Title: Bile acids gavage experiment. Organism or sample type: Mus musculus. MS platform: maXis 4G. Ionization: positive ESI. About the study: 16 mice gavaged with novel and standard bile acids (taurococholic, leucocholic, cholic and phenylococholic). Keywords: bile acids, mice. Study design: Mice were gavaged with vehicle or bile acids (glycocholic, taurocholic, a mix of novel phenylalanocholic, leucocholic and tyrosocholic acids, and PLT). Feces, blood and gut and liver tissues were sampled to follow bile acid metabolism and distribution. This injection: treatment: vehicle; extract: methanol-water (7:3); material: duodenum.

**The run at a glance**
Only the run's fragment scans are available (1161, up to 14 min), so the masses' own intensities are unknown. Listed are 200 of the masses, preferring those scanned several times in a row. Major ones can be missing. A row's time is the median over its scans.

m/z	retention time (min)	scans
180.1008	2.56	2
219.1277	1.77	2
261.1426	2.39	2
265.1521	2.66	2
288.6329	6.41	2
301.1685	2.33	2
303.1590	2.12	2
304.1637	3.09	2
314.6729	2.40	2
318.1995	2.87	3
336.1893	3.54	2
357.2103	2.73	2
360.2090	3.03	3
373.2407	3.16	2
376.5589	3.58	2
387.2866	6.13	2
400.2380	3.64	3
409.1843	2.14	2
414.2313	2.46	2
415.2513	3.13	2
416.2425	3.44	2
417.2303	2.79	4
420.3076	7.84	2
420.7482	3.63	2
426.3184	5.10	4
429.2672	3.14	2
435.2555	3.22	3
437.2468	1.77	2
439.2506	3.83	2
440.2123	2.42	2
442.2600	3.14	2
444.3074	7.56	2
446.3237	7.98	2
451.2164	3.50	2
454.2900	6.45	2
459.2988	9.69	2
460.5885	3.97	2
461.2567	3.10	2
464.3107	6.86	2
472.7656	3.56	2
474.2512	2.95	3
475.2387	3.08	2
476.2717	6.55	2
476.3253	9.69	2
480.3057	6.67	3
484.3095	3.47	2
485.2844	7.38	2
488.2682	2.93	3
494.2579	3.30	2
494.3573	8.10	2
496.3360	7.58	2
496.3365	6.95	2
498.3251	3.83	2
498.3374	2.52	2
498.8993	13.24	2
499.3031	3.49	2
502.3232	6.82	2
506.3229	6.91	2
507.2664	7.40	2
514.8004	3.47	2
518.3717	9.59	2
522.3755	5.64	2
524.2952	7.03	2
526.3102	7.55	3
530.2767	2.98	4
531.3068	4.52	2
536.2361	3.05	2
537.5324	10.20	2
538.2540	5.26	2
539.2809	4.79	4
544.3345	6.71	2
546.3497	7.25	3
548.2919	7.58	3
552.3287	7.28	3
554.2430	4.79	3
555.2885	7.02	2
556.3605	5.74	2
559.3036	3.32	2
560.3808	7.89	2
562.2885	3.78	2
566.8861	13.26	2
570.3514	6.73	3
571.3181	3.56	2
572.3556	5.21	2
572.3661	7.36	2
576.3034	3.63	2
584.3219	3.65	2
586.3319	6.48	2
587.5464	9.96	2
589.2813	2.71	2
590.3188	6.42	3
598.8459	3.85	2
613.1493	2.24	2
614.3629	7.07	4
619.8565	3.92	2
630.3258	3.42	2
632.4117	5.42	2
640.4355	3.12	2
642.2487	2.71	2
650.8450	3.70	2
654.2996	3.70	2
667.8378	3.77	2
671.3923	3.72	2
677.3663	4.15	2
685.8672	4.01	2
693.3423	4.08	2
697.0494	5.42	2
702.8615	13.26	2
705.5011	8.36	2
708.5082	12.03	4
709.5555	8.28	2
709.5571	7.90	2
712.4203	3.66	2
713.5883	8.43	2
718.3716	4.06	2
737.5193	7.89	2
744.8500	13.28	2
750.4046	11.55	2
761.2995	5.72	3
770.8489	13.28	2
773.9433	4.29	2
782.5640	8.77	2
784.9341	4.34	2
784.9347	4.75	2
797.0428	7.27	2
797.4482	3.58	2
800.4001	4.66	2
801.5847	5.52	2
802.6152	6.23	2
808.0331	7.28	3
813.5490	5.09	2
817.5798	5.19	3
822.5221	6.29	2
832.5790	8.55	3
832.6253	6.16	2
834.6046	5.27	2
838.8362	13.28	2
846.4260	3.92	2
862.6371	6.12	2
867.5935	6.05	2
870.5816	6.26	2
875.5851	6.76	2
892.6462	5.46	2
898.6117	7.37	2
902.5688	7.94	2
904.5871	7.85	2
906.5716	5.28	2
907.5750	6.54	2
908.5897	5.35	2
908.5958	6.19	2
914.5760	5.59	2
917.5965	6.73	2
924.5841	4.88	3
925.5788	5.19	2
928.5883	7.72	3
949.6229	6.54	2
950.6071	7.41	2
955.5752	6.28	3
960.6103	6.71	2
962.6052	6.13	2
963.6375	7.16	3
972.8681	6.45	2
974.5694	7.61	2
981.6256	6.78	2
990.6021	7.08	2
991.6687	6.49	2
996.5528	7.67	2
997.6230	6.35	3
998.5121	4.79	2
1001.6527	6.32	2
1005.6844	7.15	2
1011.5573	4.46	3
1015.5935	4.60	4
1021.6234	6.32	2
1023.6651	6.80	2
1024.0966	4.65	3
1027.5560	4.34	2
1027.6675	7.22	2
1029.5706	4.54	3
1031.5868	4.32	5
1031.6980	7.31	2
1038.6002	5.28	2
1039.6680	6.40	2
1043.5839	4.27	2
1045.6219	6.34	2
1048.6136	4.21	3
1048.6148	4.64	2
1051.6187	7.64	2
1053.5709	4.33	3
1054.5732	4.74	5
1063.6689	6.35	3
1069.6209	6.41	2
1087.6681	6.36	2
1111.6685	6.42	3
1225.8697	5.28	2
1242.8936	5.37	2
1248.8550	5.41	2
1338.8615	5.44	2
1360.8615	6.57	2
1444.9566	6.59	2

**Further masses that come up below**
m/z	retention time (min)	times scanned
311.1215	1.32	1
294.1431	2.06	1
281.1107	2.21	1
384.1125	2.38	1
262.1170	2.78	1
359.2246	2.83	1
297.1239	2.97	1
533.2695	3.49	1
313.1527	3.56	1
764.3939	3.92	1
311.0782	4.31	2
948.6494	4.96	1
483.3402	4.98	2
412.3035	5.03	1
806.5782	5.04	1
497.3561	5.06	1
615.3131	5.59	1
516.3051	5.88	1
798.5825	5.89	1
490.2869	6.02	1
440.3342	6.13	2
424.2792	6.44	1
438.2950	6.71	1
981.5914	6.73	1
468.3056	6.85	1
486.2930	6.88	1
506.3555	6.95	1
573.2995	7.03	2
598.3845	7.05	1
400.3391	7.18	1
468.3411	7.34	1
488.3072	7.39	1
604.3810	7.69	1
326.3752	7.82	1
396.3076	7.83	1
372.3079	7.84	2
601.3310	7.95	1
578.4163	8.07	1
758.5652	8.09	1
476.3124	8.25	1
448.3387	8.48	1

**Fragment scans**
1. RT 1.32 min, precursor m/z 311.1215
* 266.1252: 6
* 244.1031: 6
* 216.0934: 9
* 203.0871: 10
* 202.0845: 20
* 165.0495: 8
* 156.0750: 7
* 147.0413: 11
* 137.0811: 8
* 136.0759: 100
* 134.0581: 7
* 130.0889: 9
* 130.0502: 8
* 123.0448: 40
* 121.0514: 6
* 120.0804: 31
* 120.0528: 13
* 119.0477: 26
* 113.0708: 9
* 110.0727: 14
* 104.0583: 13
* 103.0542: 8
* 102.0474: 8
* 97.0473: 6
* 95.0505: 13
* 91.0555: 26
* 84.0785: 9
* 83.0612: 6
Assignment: Tentatively Glutamyltyrosine, NC(CCC(=O)NC(Cc1ccc(O)cc1)C(=O)O)C(=O)O or a related isomer (C14H18N2O6, [M+H]+). Class: Carboxylic acids and derivatives.
Chance of each structure for C14H18N2O6 [M+H]+:
  0.37 Glutamyltyrosine, NC(CCC(=O)NC(Cc1ccc(O)cc1)C(=O)O)C(=O)O
  0.14 tyrosylglutamic acid, NC(Cc1ccc(O)cc1)C(=O)NC(CCC(=O)O)C(=O)O
  0.07 alpha-Glutamyl-Tyrosine, NC(CCC(=O)O)C(=O)NC(Cc1ccc(O)cc1)C(=O)O
  0.42 other
Fragment ions:
  m/z 103.0542 C8H7+
  m/z 113.0708 C5H9N2O+
  m/z 120.0804 C8H10N+
  m/z 130.0502 C5H8NO3+
  m/z 136.0759 C8H10NO+
  m/z 165.0495 C4H9N2O5+
  m/z 202.0845 C12H12NO2+

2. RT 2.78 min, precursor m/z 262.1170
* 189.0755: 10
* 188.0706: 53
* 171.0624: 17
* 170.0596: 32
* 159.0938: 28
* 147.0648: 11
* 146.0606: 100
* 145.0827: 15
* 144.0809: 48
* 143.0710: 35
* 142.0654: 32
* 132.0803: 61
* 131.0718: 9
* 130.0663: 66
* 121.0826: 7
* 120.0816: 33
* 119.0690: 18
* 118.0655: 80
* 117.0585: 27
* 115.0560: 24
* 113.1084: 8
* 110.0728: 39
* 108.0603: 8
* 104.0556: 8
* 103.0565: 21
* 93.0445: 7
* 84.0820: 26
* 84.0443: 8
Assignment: Tentatively Glycyl-tryptophan, NCC(=O)NC(Cc1c[nH]c2ccccc12)C(=O)O or a related isomer (C13H15N3O3, [M+H]+). Class: Carboxylic acids and derivatives.
Fragment ions:
  m/z 84.0443 C4H6NO+
  m/z 93.0445 C5H5N2+
  m/z 118.0655 C8H8N+
  m/z 132.0803 C9H10N+
  m/z 142.0654 C10H8N+
  m/z 144.0809 C10H10N+
  m/z 146.0606 C9H8NO+
  m/z 170.0596 C11H8NO+ (C2H8N2O2 lost)
  m/z 171.0624 C6H9N3O3+•
  m/z 188.0706 C11H10NO2+ (C2H6N2O lost)

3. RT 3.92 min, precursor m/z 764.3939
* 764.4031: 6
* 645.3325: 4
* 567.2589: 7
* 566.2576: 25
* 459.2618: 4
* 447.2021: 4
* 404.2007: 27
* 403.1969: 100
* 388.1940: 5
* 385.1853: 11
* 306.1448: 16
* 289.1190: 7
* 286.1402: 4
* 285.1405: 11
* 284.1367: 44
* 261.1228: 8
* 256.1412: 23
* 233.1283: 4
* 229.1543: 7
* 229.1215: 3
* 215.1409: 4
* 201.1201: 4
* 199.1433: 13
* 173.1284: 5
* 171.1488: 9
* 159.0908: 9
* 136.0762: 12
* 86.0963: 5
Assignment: Likely CC(C)C(N)C(=O)NC(C(=O)NC(Cc1ccc(O)cc1)C(=O)N1CCCC1C(=O)NC(Cc1c[nH]c2ccccc12)C(=O)NC(C(=O)O)C(C)O)C(C)C or a close isomer (C39H53N7O9, [M+H]+). Class: Polypeptides.
Fragment ions:
  m/z 86.0963 C5H12N+
  m/z 136.0762 C8H10NO+
  m/z 159.0908 C10H11N2+
  m/z 171.1488 C9H19N2O+
  m/z 173.1284 C8H17N2O2+
  m/z 199.1433 C10H19N2O2+
  m/z 229.1543 C11H21N2O3+
  m/z 261.1228 C14H17N2O3+
  m/z 764.4031 C39H54N7O9+ (precursor)

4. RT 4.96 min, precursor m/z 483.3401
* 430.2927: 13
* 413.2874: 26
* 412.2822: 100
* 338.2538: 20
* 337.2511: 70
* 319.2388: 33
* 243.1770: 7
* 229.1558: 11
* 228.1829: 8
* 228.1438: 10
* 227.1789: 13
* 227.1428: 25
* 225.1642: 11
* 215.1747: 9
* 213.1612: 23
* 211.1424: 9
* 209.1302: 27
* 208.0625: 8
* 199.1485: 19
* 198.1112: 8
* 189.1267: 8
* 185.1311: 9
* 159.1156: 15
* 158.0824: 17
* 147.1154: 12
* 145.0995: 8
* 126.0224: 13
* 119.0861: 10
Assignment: [M+NH4]+ of C26H43NO6. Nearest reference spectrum glycocholic acid, CC(CCC(=O)NCC(=O)O)C1CCC2C3C(O)CC4CC(O)CCC4(C)C3CC(O)C12C; the fit is partial, so an isomer is as likely. Compound class: Lipids and lipid-like molecules / Steroids and steroid derivatives.
Fragment ions:
  m/z 159.1156 C12H15+
  m/z 185.1311 C14H17+
  m/z 198.1112 C10H16NO3+
  m/z 199.1485 C15H19+
  m/z 211.1424 C11H19N2O2+
  m/z 225.1642 C17H21+
  m/z 227.1428 C16H19O+
  m/z 227.1789 C17H23+
  m/z 319.2388 C19H31N2O2+
  m/z 337.2511 C24H33O+
  m/z 412.2822 C26H38NO3+
  m/z 430.2927 C26H40NO4+ (2 H2O + NH3 lost)

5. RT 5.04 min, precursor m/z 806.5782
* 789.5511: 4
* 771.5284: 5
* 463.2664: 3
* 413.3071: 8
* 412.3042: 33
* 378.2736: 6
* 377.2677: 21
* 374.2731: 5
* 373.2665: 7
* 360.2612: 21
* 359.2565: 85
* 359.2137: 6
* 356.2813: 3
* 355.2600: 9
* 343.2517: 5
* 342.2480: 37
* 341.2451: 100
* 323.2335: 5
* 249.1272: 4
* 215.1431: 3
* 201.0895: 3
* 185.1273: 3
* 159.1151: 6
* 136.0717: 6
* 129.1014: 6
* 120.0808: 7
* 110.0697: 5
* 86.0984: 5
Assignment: Tentatively Norcholic acid, CC(CC(=O)O)C1CCC2C3C(O)CC4CC(O)CCC4(C)C3CC(O)C12C or a related isomer (C23H38O5, [2M+NH4]+). This ion alone may not settle the call.
Fragment ions:
  m/z 120.0808 C8H10N+
  m/z 341.2451 C23H33O2+
  m/z 359.2565 C23H35O3+
  m/z 377.2677 C23H37O4+
  m/z 412.3042 C23H42NO5+

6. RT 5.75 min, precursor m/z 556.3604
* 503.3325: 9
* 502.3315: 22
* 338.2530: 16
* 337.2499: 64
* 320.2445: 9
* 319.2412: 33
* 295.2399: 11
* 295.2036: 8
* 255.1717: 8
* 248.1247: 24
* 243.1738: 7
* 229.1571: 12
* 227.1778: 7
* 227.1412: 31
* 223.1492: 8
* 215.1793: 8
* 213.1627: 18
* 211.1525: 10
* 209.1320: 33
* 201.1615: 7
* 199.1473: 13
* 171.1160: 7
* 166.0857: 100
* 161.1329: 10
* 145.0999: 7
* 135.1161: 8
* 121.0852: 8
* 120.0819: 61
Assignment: [M+H]+, C33H49NO6, c1ccccc1CC(NC(=O)CCC(C)C1CCC2C3C(O)CC4CC(O)CCC4(C)C3CC(O)C12C)C(=O)O, Phe-CA [level 2].
Fragment ions:
  m/z 145.0999 C11H13+
  m/z 161.1329 C12H17+
  m/z 166.0857 C9H12NO2+ (piece *NC(Cc1ccccc1)C(=O)O)
  m/z 171.1160 C13H15+
  m/z 199.1473 C15H19+
  m/z 209.1320 C16H17+
  m/z 213.1627 C16H21+
  m/z 227.1412 C16H19O+
  m/z 227.1778 C17H23+
  m/z 229.1571 C16H21O+
  m/z 243.1738 C17H23O+
  m/z 295.2036 C21H27O+
  m/z 295.2399 C22H31+
  m/z 319.2412 C24H31+
  m/z 337.2499 C24H33O+
  m/z 502.3315 C33H44NO3+ (3 H2O lost)

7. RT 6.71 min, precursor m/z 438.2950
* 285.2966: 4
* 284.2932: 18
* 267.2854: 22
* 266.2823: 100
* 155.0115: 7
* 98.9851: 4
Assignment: C21H44NO6P, seen as [M+H]+: LPE O-16:1. (ether lysophosphatidylethanolamine).
Fragment ions:
  m/z 266.2823 C18H36N+
  m/z 284.2932 C18H38NO+

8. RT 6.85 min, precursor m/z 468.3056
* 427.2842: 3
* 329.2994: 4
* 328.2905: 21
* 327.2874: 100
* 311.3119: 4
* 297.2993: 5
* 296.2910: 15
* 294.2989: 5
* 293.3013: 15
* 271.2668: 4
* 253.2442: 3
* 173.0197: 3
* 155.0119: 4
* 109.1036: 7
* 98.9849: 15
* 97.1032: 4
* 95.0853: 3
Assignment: LPE 17:0, C22H46NO7P, [M+H]+; lysophosphatidylethanolamine by its class-specific fragments.
Fragment ions:
  m/z 327.2874 C20H39O3+

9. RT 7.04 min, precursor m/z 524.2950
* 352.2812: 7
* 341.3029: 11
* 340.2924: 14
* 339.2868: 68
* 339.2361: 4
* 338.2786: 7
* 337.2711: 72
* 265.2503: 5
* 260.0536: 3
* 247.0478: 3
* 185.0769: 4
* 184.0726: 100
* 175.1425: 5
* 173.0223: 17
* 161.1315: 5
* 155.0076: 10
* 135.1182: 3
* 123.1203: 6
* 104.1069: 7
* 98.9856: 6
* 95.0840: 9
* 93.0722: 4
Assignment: Lipid LPS 18:1 (C24H46NO9P, [M+H]+); chains and positions are not fixed.
Fragment ions:
  m/z 104.1069 C5H14NO+
  m/z 161.1315 C12H17+
  m/z 184.0726 C5H15NO4P+
  m/z 265.2503 C18H33O+
  m/z 337.2711 C21H37O3+
  m/z 339.2868 C21H39O3+
  m/z 341.3029 C21H41O3+

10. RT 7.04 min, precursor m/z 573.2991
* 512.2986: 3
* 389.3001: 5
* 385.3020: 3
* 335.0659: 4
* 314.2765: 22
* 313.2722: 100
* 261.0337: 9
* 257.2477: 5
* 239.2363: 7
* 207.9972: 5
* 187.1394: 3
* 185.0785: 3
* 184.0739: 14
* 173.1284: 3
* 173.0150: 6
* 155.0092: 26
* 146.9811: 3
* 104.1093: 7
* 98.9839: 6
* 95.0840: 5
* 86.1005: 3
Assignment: Probably LPI 16:0, C25H49O12P, as [M+H]+.
Fragment ions:
  m/z 98.9839 H4O4P+
  m/z 155.0092 C3H8O5P+
  m/z 239.2363 C16H31O+
  m/z 257.2477 C16H33O2+
  m/z 313.2722 C19H37O3+

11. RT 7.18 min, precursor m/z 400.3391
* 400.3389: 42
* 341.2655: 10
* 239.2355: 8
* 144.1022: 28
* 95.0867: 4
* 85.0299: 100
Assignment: C23H45NO4, seen as [M+H]+: CAR 16:0. (acylcarnitine).
Fragment ions:
  m/z 144.1022 C7H14NO2+
  m/z 239.2355 C16H31O+
  m/z 400.3389 C23H46NO4+ (precursor)

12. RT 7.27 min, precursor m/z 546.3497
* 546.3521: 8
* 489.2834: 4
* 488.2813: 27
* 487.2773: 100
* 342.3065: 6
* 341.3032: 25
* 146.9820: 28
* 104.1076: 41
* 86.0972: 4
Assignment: [M+Na]+ of LPC 18:0, C26H54NO7P; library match, given at the level the spectrum supports. Branching and the place of the chain on the backbone are not determined. (lysophosphatidylcholine).
Fragment ions:
  m/z 104.1076 C5H14NO+
  m/z 146.9820 C2H5NaO4P+
  m/z 341.3032 C21H41O3+
  m/z 487.2773 C23H45NaO7P+ (C3H9N lost)
  m/z 546.3521 C26H54NNaO7P+ (precursor)

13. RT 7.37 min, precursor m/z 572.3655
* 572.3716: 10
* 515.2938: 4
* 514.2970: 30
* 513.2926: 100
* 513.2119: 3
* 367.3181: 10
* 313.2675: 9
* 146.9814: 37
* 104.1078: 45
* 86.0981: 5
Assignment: Probably LPC 20:1, C28H56NO7P, as [M+Na]+. A better scan would help confirm this.
Fragment ions:
  m/z 146.9814 C2H5NaO4P+
  m/z 513.2926 C25H47NaO7P+ (C3H9N lost)
  m/z 572.3716 C28H56NNaO7P+ (precursor)

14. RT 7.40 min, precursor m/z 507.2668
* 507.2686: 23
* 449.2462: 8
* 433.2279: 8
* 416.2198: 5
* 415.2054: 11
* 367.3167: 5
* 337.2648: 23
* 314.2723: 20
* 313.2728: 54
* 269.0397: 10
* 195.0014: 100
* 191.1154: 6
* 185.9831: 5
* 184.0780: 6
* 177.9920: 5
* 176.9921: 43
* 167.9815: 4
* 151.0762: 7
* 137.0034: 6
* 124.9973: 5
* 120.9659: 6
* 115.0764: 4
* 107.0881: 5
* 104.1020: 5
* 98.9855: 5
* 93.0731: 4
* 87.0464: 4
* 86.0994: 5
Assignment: Probably LPG 16:0, C22H45O9P, as [M+Na]+.
Fragment ions:
  m/z 176.9921 C3H7NaO5P+
  m/z 195.0014 C3H9NaO6P+
  m/z 313.2728 C19H37O3+
  m/z 367.3167 C21H44NaO3+
  m/z 507.2686 C22H45NaO9P+ (precursor)

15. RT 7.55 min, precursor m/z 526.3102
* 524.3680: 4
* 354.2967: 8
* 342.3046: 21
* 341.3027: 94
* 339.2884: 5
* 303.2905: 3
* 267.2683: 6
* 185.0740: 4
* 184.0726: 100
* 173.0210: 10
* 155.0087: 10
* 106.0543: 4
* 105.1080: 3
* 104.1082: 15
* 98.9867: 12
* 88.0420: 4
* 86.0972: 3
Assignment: A weak lead: LPS 18:0, C24H48NO9P, [M+H]+.
Fragment ions:
  m/z 173.0210 C3H10O6P+
  m/z 184.0726 C5H15NO4P+
  m/z 267.2683 C18H35O+
  m/z 339.2884 C21H39O3+
  m/z 341.3027 C21H41O3+

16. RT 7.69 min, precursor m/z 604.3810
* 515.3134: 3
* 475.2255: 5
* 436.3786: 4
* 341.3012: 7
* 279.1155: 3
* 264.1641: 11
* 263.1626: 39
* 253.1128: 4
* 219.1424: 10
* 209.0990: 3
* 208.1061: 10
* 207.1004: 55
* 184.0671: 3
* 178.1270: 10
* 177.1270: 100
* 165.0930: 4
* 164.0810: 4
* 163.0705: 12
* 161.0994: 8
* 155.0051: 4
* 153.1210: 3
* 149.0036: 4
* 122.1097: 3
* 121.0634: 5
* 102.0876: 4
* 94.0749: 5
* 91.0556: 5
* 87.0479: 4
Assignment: Likely Cc1cc(CCC(=O)OCCOCCOCCOC(=O)CCc2cc(C)c(O)c(C(C)(C)C)c2)cc(C(C)(C)C)c1O or a close isomer (C34H50O8, [M+NH4]+). A better scan would help confirm this.
Chance of each structure for C34H50O8 [M+NH4]+:
  0.38 Cc1cc(CCC(=O)OCCOCCOCCOC(=O)CCc2cc(C)c(O)c(C(C)(C)C)c2)cc(C(C)(C)C)c1O
  0.03 Cc1cc(O)c(C(C)(C)C)cc1CCC(=O)OCCOCCOCCOC(=O)CCc1cc(C(C)(C)C)c(O)cc1C
  0.03 Cc1cc(O)c(C(C)(C)C)cc1CCC(=O)OCCOCCOCCOC(=O)CCc1cc(C)c(O)c(C(C)(C)C)c1
  0.56 other
Fragment ions:
  m/z 177.1270 C12H17O+
  m/z 207.1004 C12H15O3+
  m/z 263.1626 C16H23O3+

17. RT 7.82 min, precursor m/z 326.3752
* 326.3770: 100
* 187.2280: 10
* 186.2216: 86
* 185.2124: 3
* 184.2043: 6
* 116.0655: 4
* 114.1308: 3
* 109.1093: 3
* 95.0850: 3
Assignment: [M]+ of C22H48N: Didecyl-dimethylammonium, CCCCCCCCCC[N+](C)(C)CCCCCCCCCC, or an isomer much like it. Class: Organonitrogen compounds.
Fragment ions:
  m/z 186.2216 C12H28N+
  m/z 326.3770 C22H48N+ (precursor)

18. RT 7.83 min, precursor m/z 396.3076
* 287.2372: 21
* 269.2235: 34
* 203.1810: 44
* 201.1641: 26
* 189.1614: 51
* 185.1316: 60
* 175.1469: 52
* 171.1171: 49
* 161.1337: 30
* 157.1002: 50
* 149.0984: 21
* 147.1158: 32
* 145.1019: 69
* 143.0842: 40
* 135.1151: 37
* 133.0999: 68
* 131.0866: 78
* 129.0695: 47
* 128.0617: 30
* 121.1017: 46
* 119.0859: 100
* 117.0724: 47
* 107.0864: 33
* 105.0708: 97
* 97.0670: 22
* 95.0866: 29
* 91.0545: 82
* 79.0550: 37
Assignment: A weak lead: MG 20:4, C23H38O4, [M+NH4]+.

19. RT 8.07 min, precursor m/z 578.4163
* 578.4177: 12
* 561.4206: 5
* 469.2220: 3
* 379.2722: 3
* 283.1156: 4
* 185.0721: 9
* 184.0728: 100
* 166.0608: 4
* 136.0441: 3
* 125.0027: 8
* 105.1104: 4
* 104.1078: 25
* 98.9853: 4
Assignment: Fragments are those of a lysophosphatidylcholine. Mass fits LPC 22:1, C30H60NO7P, as [M+H]+. Double-bond position and branching are not determined.
Fragment ions:
  m/z 184.0728 C5H15NO4P+
  m/z 578.4177 C30H61NO7P+ (precursor)

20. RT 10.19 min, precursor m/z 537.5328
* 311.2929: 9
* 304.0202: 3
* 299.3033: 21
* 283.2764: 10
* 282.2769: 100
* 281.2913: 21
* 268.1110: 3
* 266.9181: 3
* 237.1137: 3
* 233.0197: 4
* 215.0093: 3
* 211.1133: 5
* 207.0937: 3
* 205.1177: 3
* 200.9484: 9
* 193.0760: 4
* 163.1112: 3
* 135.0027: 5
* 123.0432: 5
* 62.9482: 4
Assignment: Tentatively N-[2-(hexadecanoylamino)ethyl]hexadecanamide, CCCCCCCCCCCCCCCC(=O)NCCNC(=O)CCCCCCCCCCCCCCC or a related isomer (C34H68N2O2, [M+H]+). Class: Fatty Acyls.
Fragment ions:
  m/z 123.0432 C7H7O2+
  m/z 282.2769 C18H36NO+
  m/z 299.3033 C18H39N2O+
  m/z 311.2929 C20H39O2+

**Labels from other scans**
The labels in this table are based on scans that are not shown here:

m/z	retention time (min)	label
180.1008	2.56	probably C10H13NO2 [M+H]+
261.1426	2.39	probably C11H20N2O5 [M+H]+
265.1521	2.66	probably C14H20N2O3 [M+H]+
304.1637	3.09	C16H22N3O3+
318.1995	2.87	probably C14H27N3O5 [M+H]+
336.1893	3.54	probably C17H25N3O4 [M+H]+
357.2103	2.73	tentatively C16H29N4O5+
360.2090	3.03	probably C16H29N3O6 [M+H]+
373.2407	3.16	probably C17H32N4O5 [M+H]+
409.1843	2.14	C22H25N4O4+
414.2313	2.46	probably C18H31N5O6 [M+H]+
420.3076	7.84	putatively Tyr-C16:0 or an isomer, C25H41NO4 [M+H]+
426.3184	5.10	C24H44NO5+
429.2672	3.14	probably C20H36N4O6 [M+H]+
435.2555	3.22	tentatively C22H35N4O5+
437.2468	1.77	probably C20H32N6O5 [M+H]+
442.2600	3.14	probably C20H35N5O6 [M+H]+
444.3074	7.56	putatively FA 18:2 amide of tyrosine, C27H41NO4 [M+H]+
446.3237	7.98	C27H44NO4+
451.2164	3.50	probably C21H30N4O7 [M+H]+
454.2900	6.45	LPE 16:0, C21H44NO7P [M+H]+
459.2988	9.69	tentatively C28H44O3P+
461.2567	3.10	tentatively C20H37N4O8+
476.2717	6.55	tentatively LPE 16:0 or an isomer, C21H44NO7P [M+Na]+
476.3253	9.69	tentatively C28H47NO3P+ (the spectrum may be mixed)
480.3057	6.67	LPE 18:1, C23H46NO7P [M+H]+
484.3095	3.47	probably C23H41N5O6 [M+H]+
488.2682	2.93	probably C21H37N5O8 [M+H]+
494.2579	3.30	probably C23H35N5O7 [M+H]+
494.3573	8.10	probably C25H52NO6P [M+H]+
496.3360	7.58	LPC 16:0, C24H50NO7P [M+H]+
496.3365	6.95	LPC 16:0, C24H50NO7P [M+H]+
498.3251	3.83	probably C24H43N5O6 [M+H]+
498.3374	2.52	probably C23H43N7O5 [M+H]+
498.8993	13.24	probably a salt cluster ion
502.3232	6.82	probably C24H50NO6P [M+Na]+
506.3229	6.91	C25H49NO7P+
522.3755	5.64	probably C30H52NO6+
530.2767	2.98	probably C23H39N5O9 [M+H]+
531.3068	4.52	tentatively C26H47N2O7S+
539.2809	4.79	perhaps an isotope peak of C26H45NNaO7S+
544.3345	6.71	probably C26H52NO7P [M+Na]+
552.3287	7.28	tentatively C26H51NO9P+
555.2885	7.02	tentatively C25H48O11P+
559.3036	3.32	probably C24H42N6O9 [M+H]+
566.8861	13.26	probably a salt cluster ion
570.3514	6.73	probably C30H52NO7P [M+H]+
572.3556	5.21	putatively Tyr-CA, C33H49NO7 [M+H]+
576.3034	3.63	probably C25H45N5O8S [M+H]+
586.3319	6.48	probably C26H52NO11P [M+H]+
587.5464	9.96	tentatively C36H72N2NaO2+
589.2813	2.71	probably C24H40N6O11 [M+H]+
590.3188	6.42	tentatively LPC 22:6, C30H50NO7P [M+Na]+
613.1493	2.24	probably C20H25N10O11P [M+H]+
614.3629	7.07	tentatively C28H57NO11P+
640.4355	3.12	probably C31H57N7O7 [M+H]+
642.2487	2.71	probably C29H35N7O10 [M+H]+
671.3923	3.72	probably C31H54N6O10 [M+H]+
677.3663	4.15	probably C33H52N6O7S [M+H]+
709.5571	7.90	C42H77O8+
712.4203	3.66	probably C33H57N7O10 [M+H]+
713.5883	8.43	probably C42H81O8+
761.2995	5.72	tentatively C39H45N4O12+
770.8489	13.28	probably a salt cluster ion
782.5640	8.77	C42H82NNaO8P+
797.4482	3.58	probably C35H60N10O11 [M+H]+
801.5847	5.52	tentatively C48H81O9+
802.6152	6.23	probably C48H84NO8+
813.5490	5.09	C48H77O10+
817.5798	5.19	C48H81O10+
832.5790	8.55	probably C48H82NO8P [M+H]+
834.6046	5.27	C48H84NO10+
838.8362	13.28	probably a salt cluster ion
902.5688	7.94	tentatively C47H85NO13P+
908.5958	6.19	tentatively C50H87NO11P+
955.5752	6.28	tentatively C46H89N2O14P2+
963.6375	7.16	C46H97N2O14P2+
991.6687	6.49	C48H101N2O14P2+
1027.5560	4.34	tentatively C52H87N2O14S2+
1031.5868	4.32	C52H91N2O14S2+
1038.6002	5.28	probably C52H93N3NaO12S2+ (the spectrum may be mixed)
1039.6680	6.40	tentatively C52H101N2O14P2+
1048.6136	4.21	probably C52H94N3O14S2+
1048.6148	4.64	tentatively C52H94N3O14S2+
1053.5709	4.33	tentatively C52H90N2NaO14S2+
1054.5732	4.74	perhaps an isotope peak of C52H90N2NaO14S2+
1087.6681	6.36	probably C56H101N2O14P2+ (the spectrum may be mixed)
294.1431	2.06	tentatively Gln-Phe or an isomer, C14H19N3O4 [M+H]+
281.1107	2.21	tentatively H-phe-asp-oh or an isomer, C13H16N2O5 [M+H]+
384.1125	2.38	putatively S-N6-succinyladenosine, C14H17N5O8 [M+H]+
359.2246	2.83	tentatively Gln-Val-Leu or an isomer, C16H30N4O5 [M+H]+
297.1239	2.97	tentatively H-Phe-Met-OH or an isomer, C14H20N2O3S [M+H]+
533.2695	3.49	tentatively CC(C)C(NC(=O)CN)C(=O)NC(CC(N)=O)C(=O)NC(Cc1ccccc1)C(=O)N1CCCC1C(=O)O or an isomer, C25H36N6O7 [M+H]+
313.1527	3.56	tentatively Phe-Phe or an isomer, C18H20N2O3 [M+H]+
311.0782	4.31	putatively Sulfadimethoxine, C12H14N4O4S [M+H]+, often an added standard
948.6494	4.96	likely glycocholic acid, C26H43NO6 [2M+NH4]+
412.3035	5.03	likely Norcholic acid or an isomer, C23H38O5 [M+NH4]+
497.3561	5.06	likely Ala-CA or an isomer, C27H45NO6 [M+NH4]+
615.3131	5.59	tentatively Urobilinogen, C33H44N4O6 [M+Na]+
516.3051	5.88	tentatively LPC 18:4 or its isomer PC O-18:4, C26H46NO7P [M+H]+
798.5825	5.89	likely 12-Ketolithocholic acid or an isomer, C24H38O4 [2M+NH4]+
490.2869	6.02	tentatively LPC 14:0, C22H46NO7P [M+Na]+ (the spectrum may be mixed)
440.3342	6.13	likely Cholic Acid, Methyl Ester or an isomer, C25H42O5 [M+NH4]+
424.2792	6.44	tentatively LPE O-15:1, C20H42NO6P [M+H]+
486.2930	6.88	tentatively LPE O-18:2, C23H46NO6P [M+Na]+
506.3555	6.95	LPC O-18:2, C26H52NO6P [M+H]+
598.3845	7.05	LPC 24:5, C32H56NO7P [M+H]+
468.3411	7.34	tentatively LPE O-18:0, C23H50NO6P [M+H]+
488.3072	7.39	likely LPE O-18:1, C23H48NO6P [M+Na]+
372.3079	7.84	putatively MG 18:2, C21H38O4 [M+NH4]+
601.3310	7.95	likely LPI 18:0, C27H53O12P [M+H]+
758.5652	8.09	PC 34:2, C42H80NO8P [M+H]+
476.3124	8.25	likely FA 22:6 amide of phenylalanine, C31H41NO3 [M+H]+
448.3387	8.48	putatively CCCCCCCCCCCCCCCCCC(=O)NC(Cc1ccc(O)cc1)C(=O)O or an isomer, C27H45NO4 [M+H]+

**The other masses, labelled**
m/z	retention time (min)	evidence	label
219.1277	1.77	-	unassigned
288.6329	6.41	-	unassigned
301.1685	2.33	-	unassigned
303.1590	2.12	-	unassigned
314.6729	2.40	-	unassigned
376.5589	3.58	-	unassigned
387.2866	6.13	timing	probably [M+H-2H2O]+ of the molecule that gives 440.3342 (likely Cholic Acid, Methyl Ester or an isomer)
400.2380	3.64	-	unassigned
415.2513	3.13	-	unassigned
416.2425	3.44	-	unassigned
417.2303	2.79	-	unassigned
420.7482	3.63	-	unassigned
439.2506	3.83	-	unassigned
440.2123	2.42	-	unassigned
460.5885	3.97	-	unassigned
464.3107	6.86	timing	probably [M+H]+ of the molecule that gives 486.2930 (tentatively LPE O-18:2)
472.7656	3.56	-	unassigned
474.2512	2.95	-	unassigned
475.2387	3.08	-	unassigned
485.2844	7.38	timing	probably [M+H]+ of the molecule that gives 507.2664 (likely LPG 16:0)
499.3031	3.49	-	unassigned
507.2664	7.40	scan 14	likely LPG 16:0, C22H45O9P [M+Na]+
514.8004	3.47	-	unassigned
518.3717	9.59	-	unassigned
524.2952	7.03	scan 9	LPS 18:1, C24H46NO9P [M+H]+
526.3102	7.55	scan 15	tentatively LPS 18:0, C24H48NO9P [M+H]+
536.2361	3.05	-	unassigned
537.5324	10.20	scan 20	tentatively N-[2-(hexadecanoylamino)ethyl]hexadecanamide or an isomer, C34H68N2O2 [M+H]+, usually a lab contaminant
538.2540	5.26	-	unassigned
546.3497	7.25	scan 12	putatively LPC 18:0, C26H54NO7P [M+Na]+
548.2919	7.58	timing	probably [M+Na]+ of the molecule that gives 526.3102 (tentatively LPS 18:0)
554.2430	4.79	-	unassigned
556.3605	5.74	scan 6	putatively Phe-CA, C33H49NO6 [M+H]+
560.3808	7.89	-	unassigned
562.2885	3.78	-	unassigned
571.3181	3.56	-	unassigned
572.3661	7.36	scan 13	likely LPC 20:1, C28H56NO7P [M+Na]+
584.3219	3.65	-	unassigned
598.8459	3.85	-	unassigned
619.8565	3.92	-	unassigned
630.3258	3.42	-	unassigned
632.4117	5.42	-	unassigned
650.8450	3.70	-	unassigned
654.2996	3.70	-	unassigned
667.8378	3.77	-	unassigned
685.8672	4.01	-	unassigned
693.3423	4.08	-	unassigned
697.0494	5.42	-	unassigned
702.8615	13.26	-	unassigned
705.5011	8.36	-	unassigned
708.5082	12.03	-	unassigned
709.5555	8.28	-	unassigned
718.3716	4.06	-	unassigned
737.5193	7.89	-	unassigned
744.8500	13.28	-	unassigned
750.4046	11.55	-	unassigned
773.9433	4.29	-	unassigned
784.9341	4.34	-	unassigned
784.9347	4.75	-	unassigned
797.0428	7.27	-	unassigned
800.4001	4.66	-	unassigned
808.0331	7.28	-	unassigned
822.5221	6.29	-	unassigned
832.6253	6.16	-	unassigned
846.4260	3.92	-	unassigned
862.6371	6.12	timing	probably [2M+NH4]+ of the molecule that gives 440.3342 (likely Cholic Acid, Methyl Ester or an isomer)
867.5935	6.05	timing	probably [2M+Na]+ of the molecule that gives 440.3342 (likely Cholic Acid, Methyl Ester or an isomer)
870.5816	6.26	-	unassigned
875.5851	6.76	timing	probably [2M+H]+ of the molecule that gives 438.2950 (putatively LPE O-16:1)
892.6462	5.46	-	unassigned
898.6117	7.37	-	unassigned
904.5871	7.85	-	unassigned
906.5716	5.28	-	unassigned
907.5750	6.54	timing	probably [2M+H]+ of the molecule that gives 476.2717 (tentatively LPE 16:0 or an isomer)
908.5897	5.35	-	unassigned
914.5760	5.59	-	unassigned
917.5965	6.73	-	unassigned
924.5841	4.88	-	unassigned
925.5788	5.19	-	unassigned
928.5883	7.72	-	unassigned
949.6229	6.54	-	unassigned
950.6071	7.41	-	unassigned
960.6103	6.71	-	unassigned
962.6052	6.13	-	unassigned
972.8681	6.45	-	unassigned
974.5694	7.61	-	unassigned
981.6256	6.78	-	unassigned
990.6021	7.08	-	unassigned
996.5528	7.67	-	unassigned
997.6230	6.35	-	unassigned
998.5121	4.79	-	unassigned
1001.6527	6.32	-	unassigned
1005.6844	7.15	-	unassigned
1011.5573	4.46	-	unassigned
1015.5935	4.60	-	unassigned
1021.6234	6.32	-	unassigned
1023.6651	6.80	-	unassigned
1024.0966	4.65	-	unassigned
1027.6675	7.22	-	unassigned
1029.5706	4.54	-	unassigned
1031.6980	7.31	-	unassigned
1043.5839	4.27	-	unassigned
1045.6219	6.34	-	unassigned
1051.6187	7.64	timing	probably [2M+H]+ of the molecule that gives 526.3102 (tentatively LPS 18:0)
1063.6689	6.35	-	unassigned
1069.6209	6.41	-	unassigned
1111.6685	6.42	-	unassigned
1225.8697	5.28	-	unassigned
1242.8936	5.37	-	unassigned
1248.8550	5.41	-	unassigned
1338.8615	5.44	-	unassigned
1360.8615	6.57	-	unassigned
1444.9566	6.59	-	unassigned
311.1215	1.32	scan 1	tentatively Glutamyltyrosine or an isomer, C14H18N2O6 [M+H]+
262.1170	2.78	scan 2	tentatively Glycyl-tryptophan or an isomer, C13H15N3O3 [M+H]+
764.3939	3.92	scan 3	likely CC(C)C(N)C(=O)NC(C(=O)NC(Cc1ccc(O)cc1)C(=O)N1CCCC1C(=O)NC(Cc1c[nH]c2ccccc12)C(=O)NC(C(=O)O)C(C)O)C(C)C or an isomer, C39H53N7O9 [M+H]+
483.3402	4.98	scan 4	tentatively glycocholic acid or an isomer, C26H43NO6 [M+NH4]+
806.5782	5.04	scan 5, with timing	probably [2M+NH4]+ of the molecule that gives 412.3035 (likely Norcholic acid or an isomer)
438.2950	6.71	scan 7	putatively LPE O-16:1, C21H44NO6P [M+H]+
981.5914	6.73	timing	probably [2M+Na]+ of the molecule that gives 480.3057 (LPE 18:1)
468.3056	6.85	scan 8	LPE 17:0, C22H46NO7P [M+H]+
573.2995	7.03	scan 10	likely LPI 16:0, C25H49O12P [M+H]+
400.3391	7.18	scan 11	putatively CAR 16:0, C23H45NO4 [M+H]+
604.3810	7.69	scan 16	likely Cc1cc(CCC(=O)OCCOCCOCCOC(=O)CCc2cc(C)c(O)c(C(C)(C)C)c2)cc(C(C)(C)C)c1O or an isomer, C34H50O8 [M+NH4]+, usually a lab contaminant
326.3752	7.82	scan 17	Didecyl-dimethylammonium or an isomer, C22H48N [M]+, usually a lab contaminant
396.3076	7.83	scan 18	tentatively MG 20:4, C23H38O4 [M+NH4]+
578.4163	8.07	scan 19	LPC 22:1, C30H60NO7P [M+H]+

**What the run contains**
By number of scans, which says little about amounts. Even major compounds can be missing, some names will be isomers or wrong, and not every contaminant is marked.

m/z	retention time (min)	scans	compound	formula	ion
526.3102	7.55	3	tentatively LPS 18:0	C24H48NO9P	[M+H]+
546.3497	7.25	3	putatively LPC 18:0	C26H54NO7P	[M+Na]+
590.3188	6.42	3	tentatively LPC 22:6	C30H50NO7P	[M+Na]+
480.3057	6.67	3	LPE 18:1	C23H46NO7P	[M+H]+
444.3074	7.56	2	putatively FA 18:2 amide of tyrosine	C27H41NO4	[M+H]+
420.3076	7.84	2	putatively Tyr-C16:0 or an isomer	C25H41NO4	[M+H]+
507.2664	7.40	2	likely LPG 16:0	C22H45O9P	[M+Na]+
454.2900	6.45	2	LPE 16:0	C21H44NO7P	[M+H]+
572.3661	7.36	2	likely LPC 20:1	C28H56NO7P	[M+Na]+
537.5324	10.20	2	tentatively N-[2-(hexadecanoylamino)ethyl]hexadecanamide or an isomer, usually a lab contaminant	C34H68N2O2	[M+H]+
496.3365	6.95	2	LPC 16:0	C24H50NO7P	[M+H]+
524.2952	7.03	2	LPS 18:1	C24H46NO9P	[M+H]+
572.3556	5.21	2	putatively Tyr-CA	C33H49NO7	[M+H]+
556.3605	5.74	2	putatively Phe-CA	C33H49NO6	[M+H]+
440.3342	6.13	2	likely Cholic Acid, Methyl Ester or an isomer	C25H42O5	[M+NH4]+
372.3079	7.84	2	putatively MG 18:2	C21H38O4	[M+NH4]+
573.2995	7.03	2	likely LPI 16:0	C25H49O12P	[M+H]+
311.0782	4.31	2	putatively Sulfadimethoxine, often an added standard	C12H14N4O4S	[M+H]+
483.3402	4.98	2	tentatively glycocholic acid or an isomer	C26H43NO6	[M+NH4]+
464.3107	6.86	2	tentatively LPE O-18:2	C23H46NO6P	probably [M+H]+
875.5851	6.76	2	putatively LPE O-16:1	C21H44NO6P	probably [2M+H]+
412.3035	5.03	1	likely Norcholic acid or an isomer	C23H38O5	[M+NH4]+
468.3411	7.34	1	tentatively LPE O-18:0	C23H50NO6P	[M+H]+
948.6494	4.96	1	likely glycocholic acid	C26H43NO6	[2M+NH4]+
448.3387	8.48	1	putatively CCCCCCCCCCCCCCCCCC(=O)NC(Cc1ccc(O)cc1)C(=O)O or an isomer	C27H45NO4	[M+H]+
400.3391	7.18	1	putatively CAR 16:0	C23H45NO4	[M+H]+
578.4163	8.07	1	LPC 22:1	C30H60NO7P	[M+H]+
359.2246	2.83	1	tentatively Gln-Val-Leu or an isomer	C16H30N4O5	[M+H]+
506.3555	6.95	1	LPC O-18:2	C26H52NO6P	[M+H]+
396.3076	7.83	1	tentatively MG 20:4	C23H38O4	[M+NH4]+
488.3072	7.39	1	likely LPE O-18:1	C23H48NO6P	[M+Na]+
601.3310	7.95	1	likely LPI 18:0	C27H53O12P	[M+H]+
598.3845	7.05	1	LPC 24:5	C32H56NO7P	[M+H]+
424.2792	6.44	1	tentatively LPE O-15:1	C20H42NO6P	[M+H]+
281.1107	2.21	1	tentatively H-phe-asp-oh or an isomer	C13H16N2O5	[M+H]+
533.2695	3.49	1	tentatively CC(C)C(NC(=O)CN)C(=O)NC(CC(N)=O)C(=O)NC(Cc1ccccc1)C(=O)N1CCCC1C(=O)O or an isomer	C25H36N6O7	[M+H]+
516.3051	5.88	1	tentatively LPC 18:4 or its isomer PC O-18:4	C26H46NO7P	[M+H]+
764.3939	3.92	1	likely CC(C)C(N)C(=O)NC(C(=O)NC(Cc1ccc(O)cc1)C(=O)N1CCCC1C(=O)NC(Cc1c[nH]c2ccccc12)C(=O)NC(C(=O)O)C(C)O)C(C)C or an isomer	C39H53N7O9	[M+H]+
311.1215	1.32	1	tentatively Glutamyltyrosine or an isomer	C14H18N2O6	[M+H]+
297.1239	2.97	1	tentatively H-Phe-Met-OH or an isomer	C14H20N2O3S	[M+H]+
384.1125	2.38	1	putatively S-N6-succinyladenosine	C14H17N5O8	[M+H]+
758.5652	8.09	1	PC 34:2	C42H80NO8P	[M+H]+
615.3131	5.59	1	tentatively Urobilinogen	C33H44N4O6	[M+Na]+
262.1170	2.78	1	tentatively Glycyl-tryptophan or an isomer	C13H15N3O3	[M+H]+
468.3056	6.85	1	LPE 17:0	C22H46NO7P	[M+H]+
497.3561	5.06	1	likely Ala-CA or an isomer	C27H45NO6	[M+NH4]+
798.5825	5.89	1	likely 12-Ketolithocholic acid or an isomer	C24H38O4	[2M+NH4]+
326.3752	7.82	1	Didecyl-dimethylammonium or an isomer, usually a lab contaminant	C22H48N	[M]+
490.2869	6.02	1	tentatively LPC 14:0 (the spectrum may be mixed)	C22H46NO7P	[M+Na]+
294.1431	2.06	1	tentatively Gln-Phe or an isomer	C14H19N3O4	[M+H]+
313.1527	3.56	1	tentatively Phe-Phe or an isomer	C18H20N2O3	[M+H]+
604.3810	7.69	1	likely Cc1cc(CCC(=O)OCCOCCOCCOC(=O)CCc2cc(C)c(O)c(C(C)(C)C)c2)cc(C(C)(C)C)c1O or an isomer, usually a lab contaminant	C34H50O8	[M+NH4]+
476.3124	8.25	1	likely FA 22:6 amide of phenylalanine	C31H41NO3	[M+H]+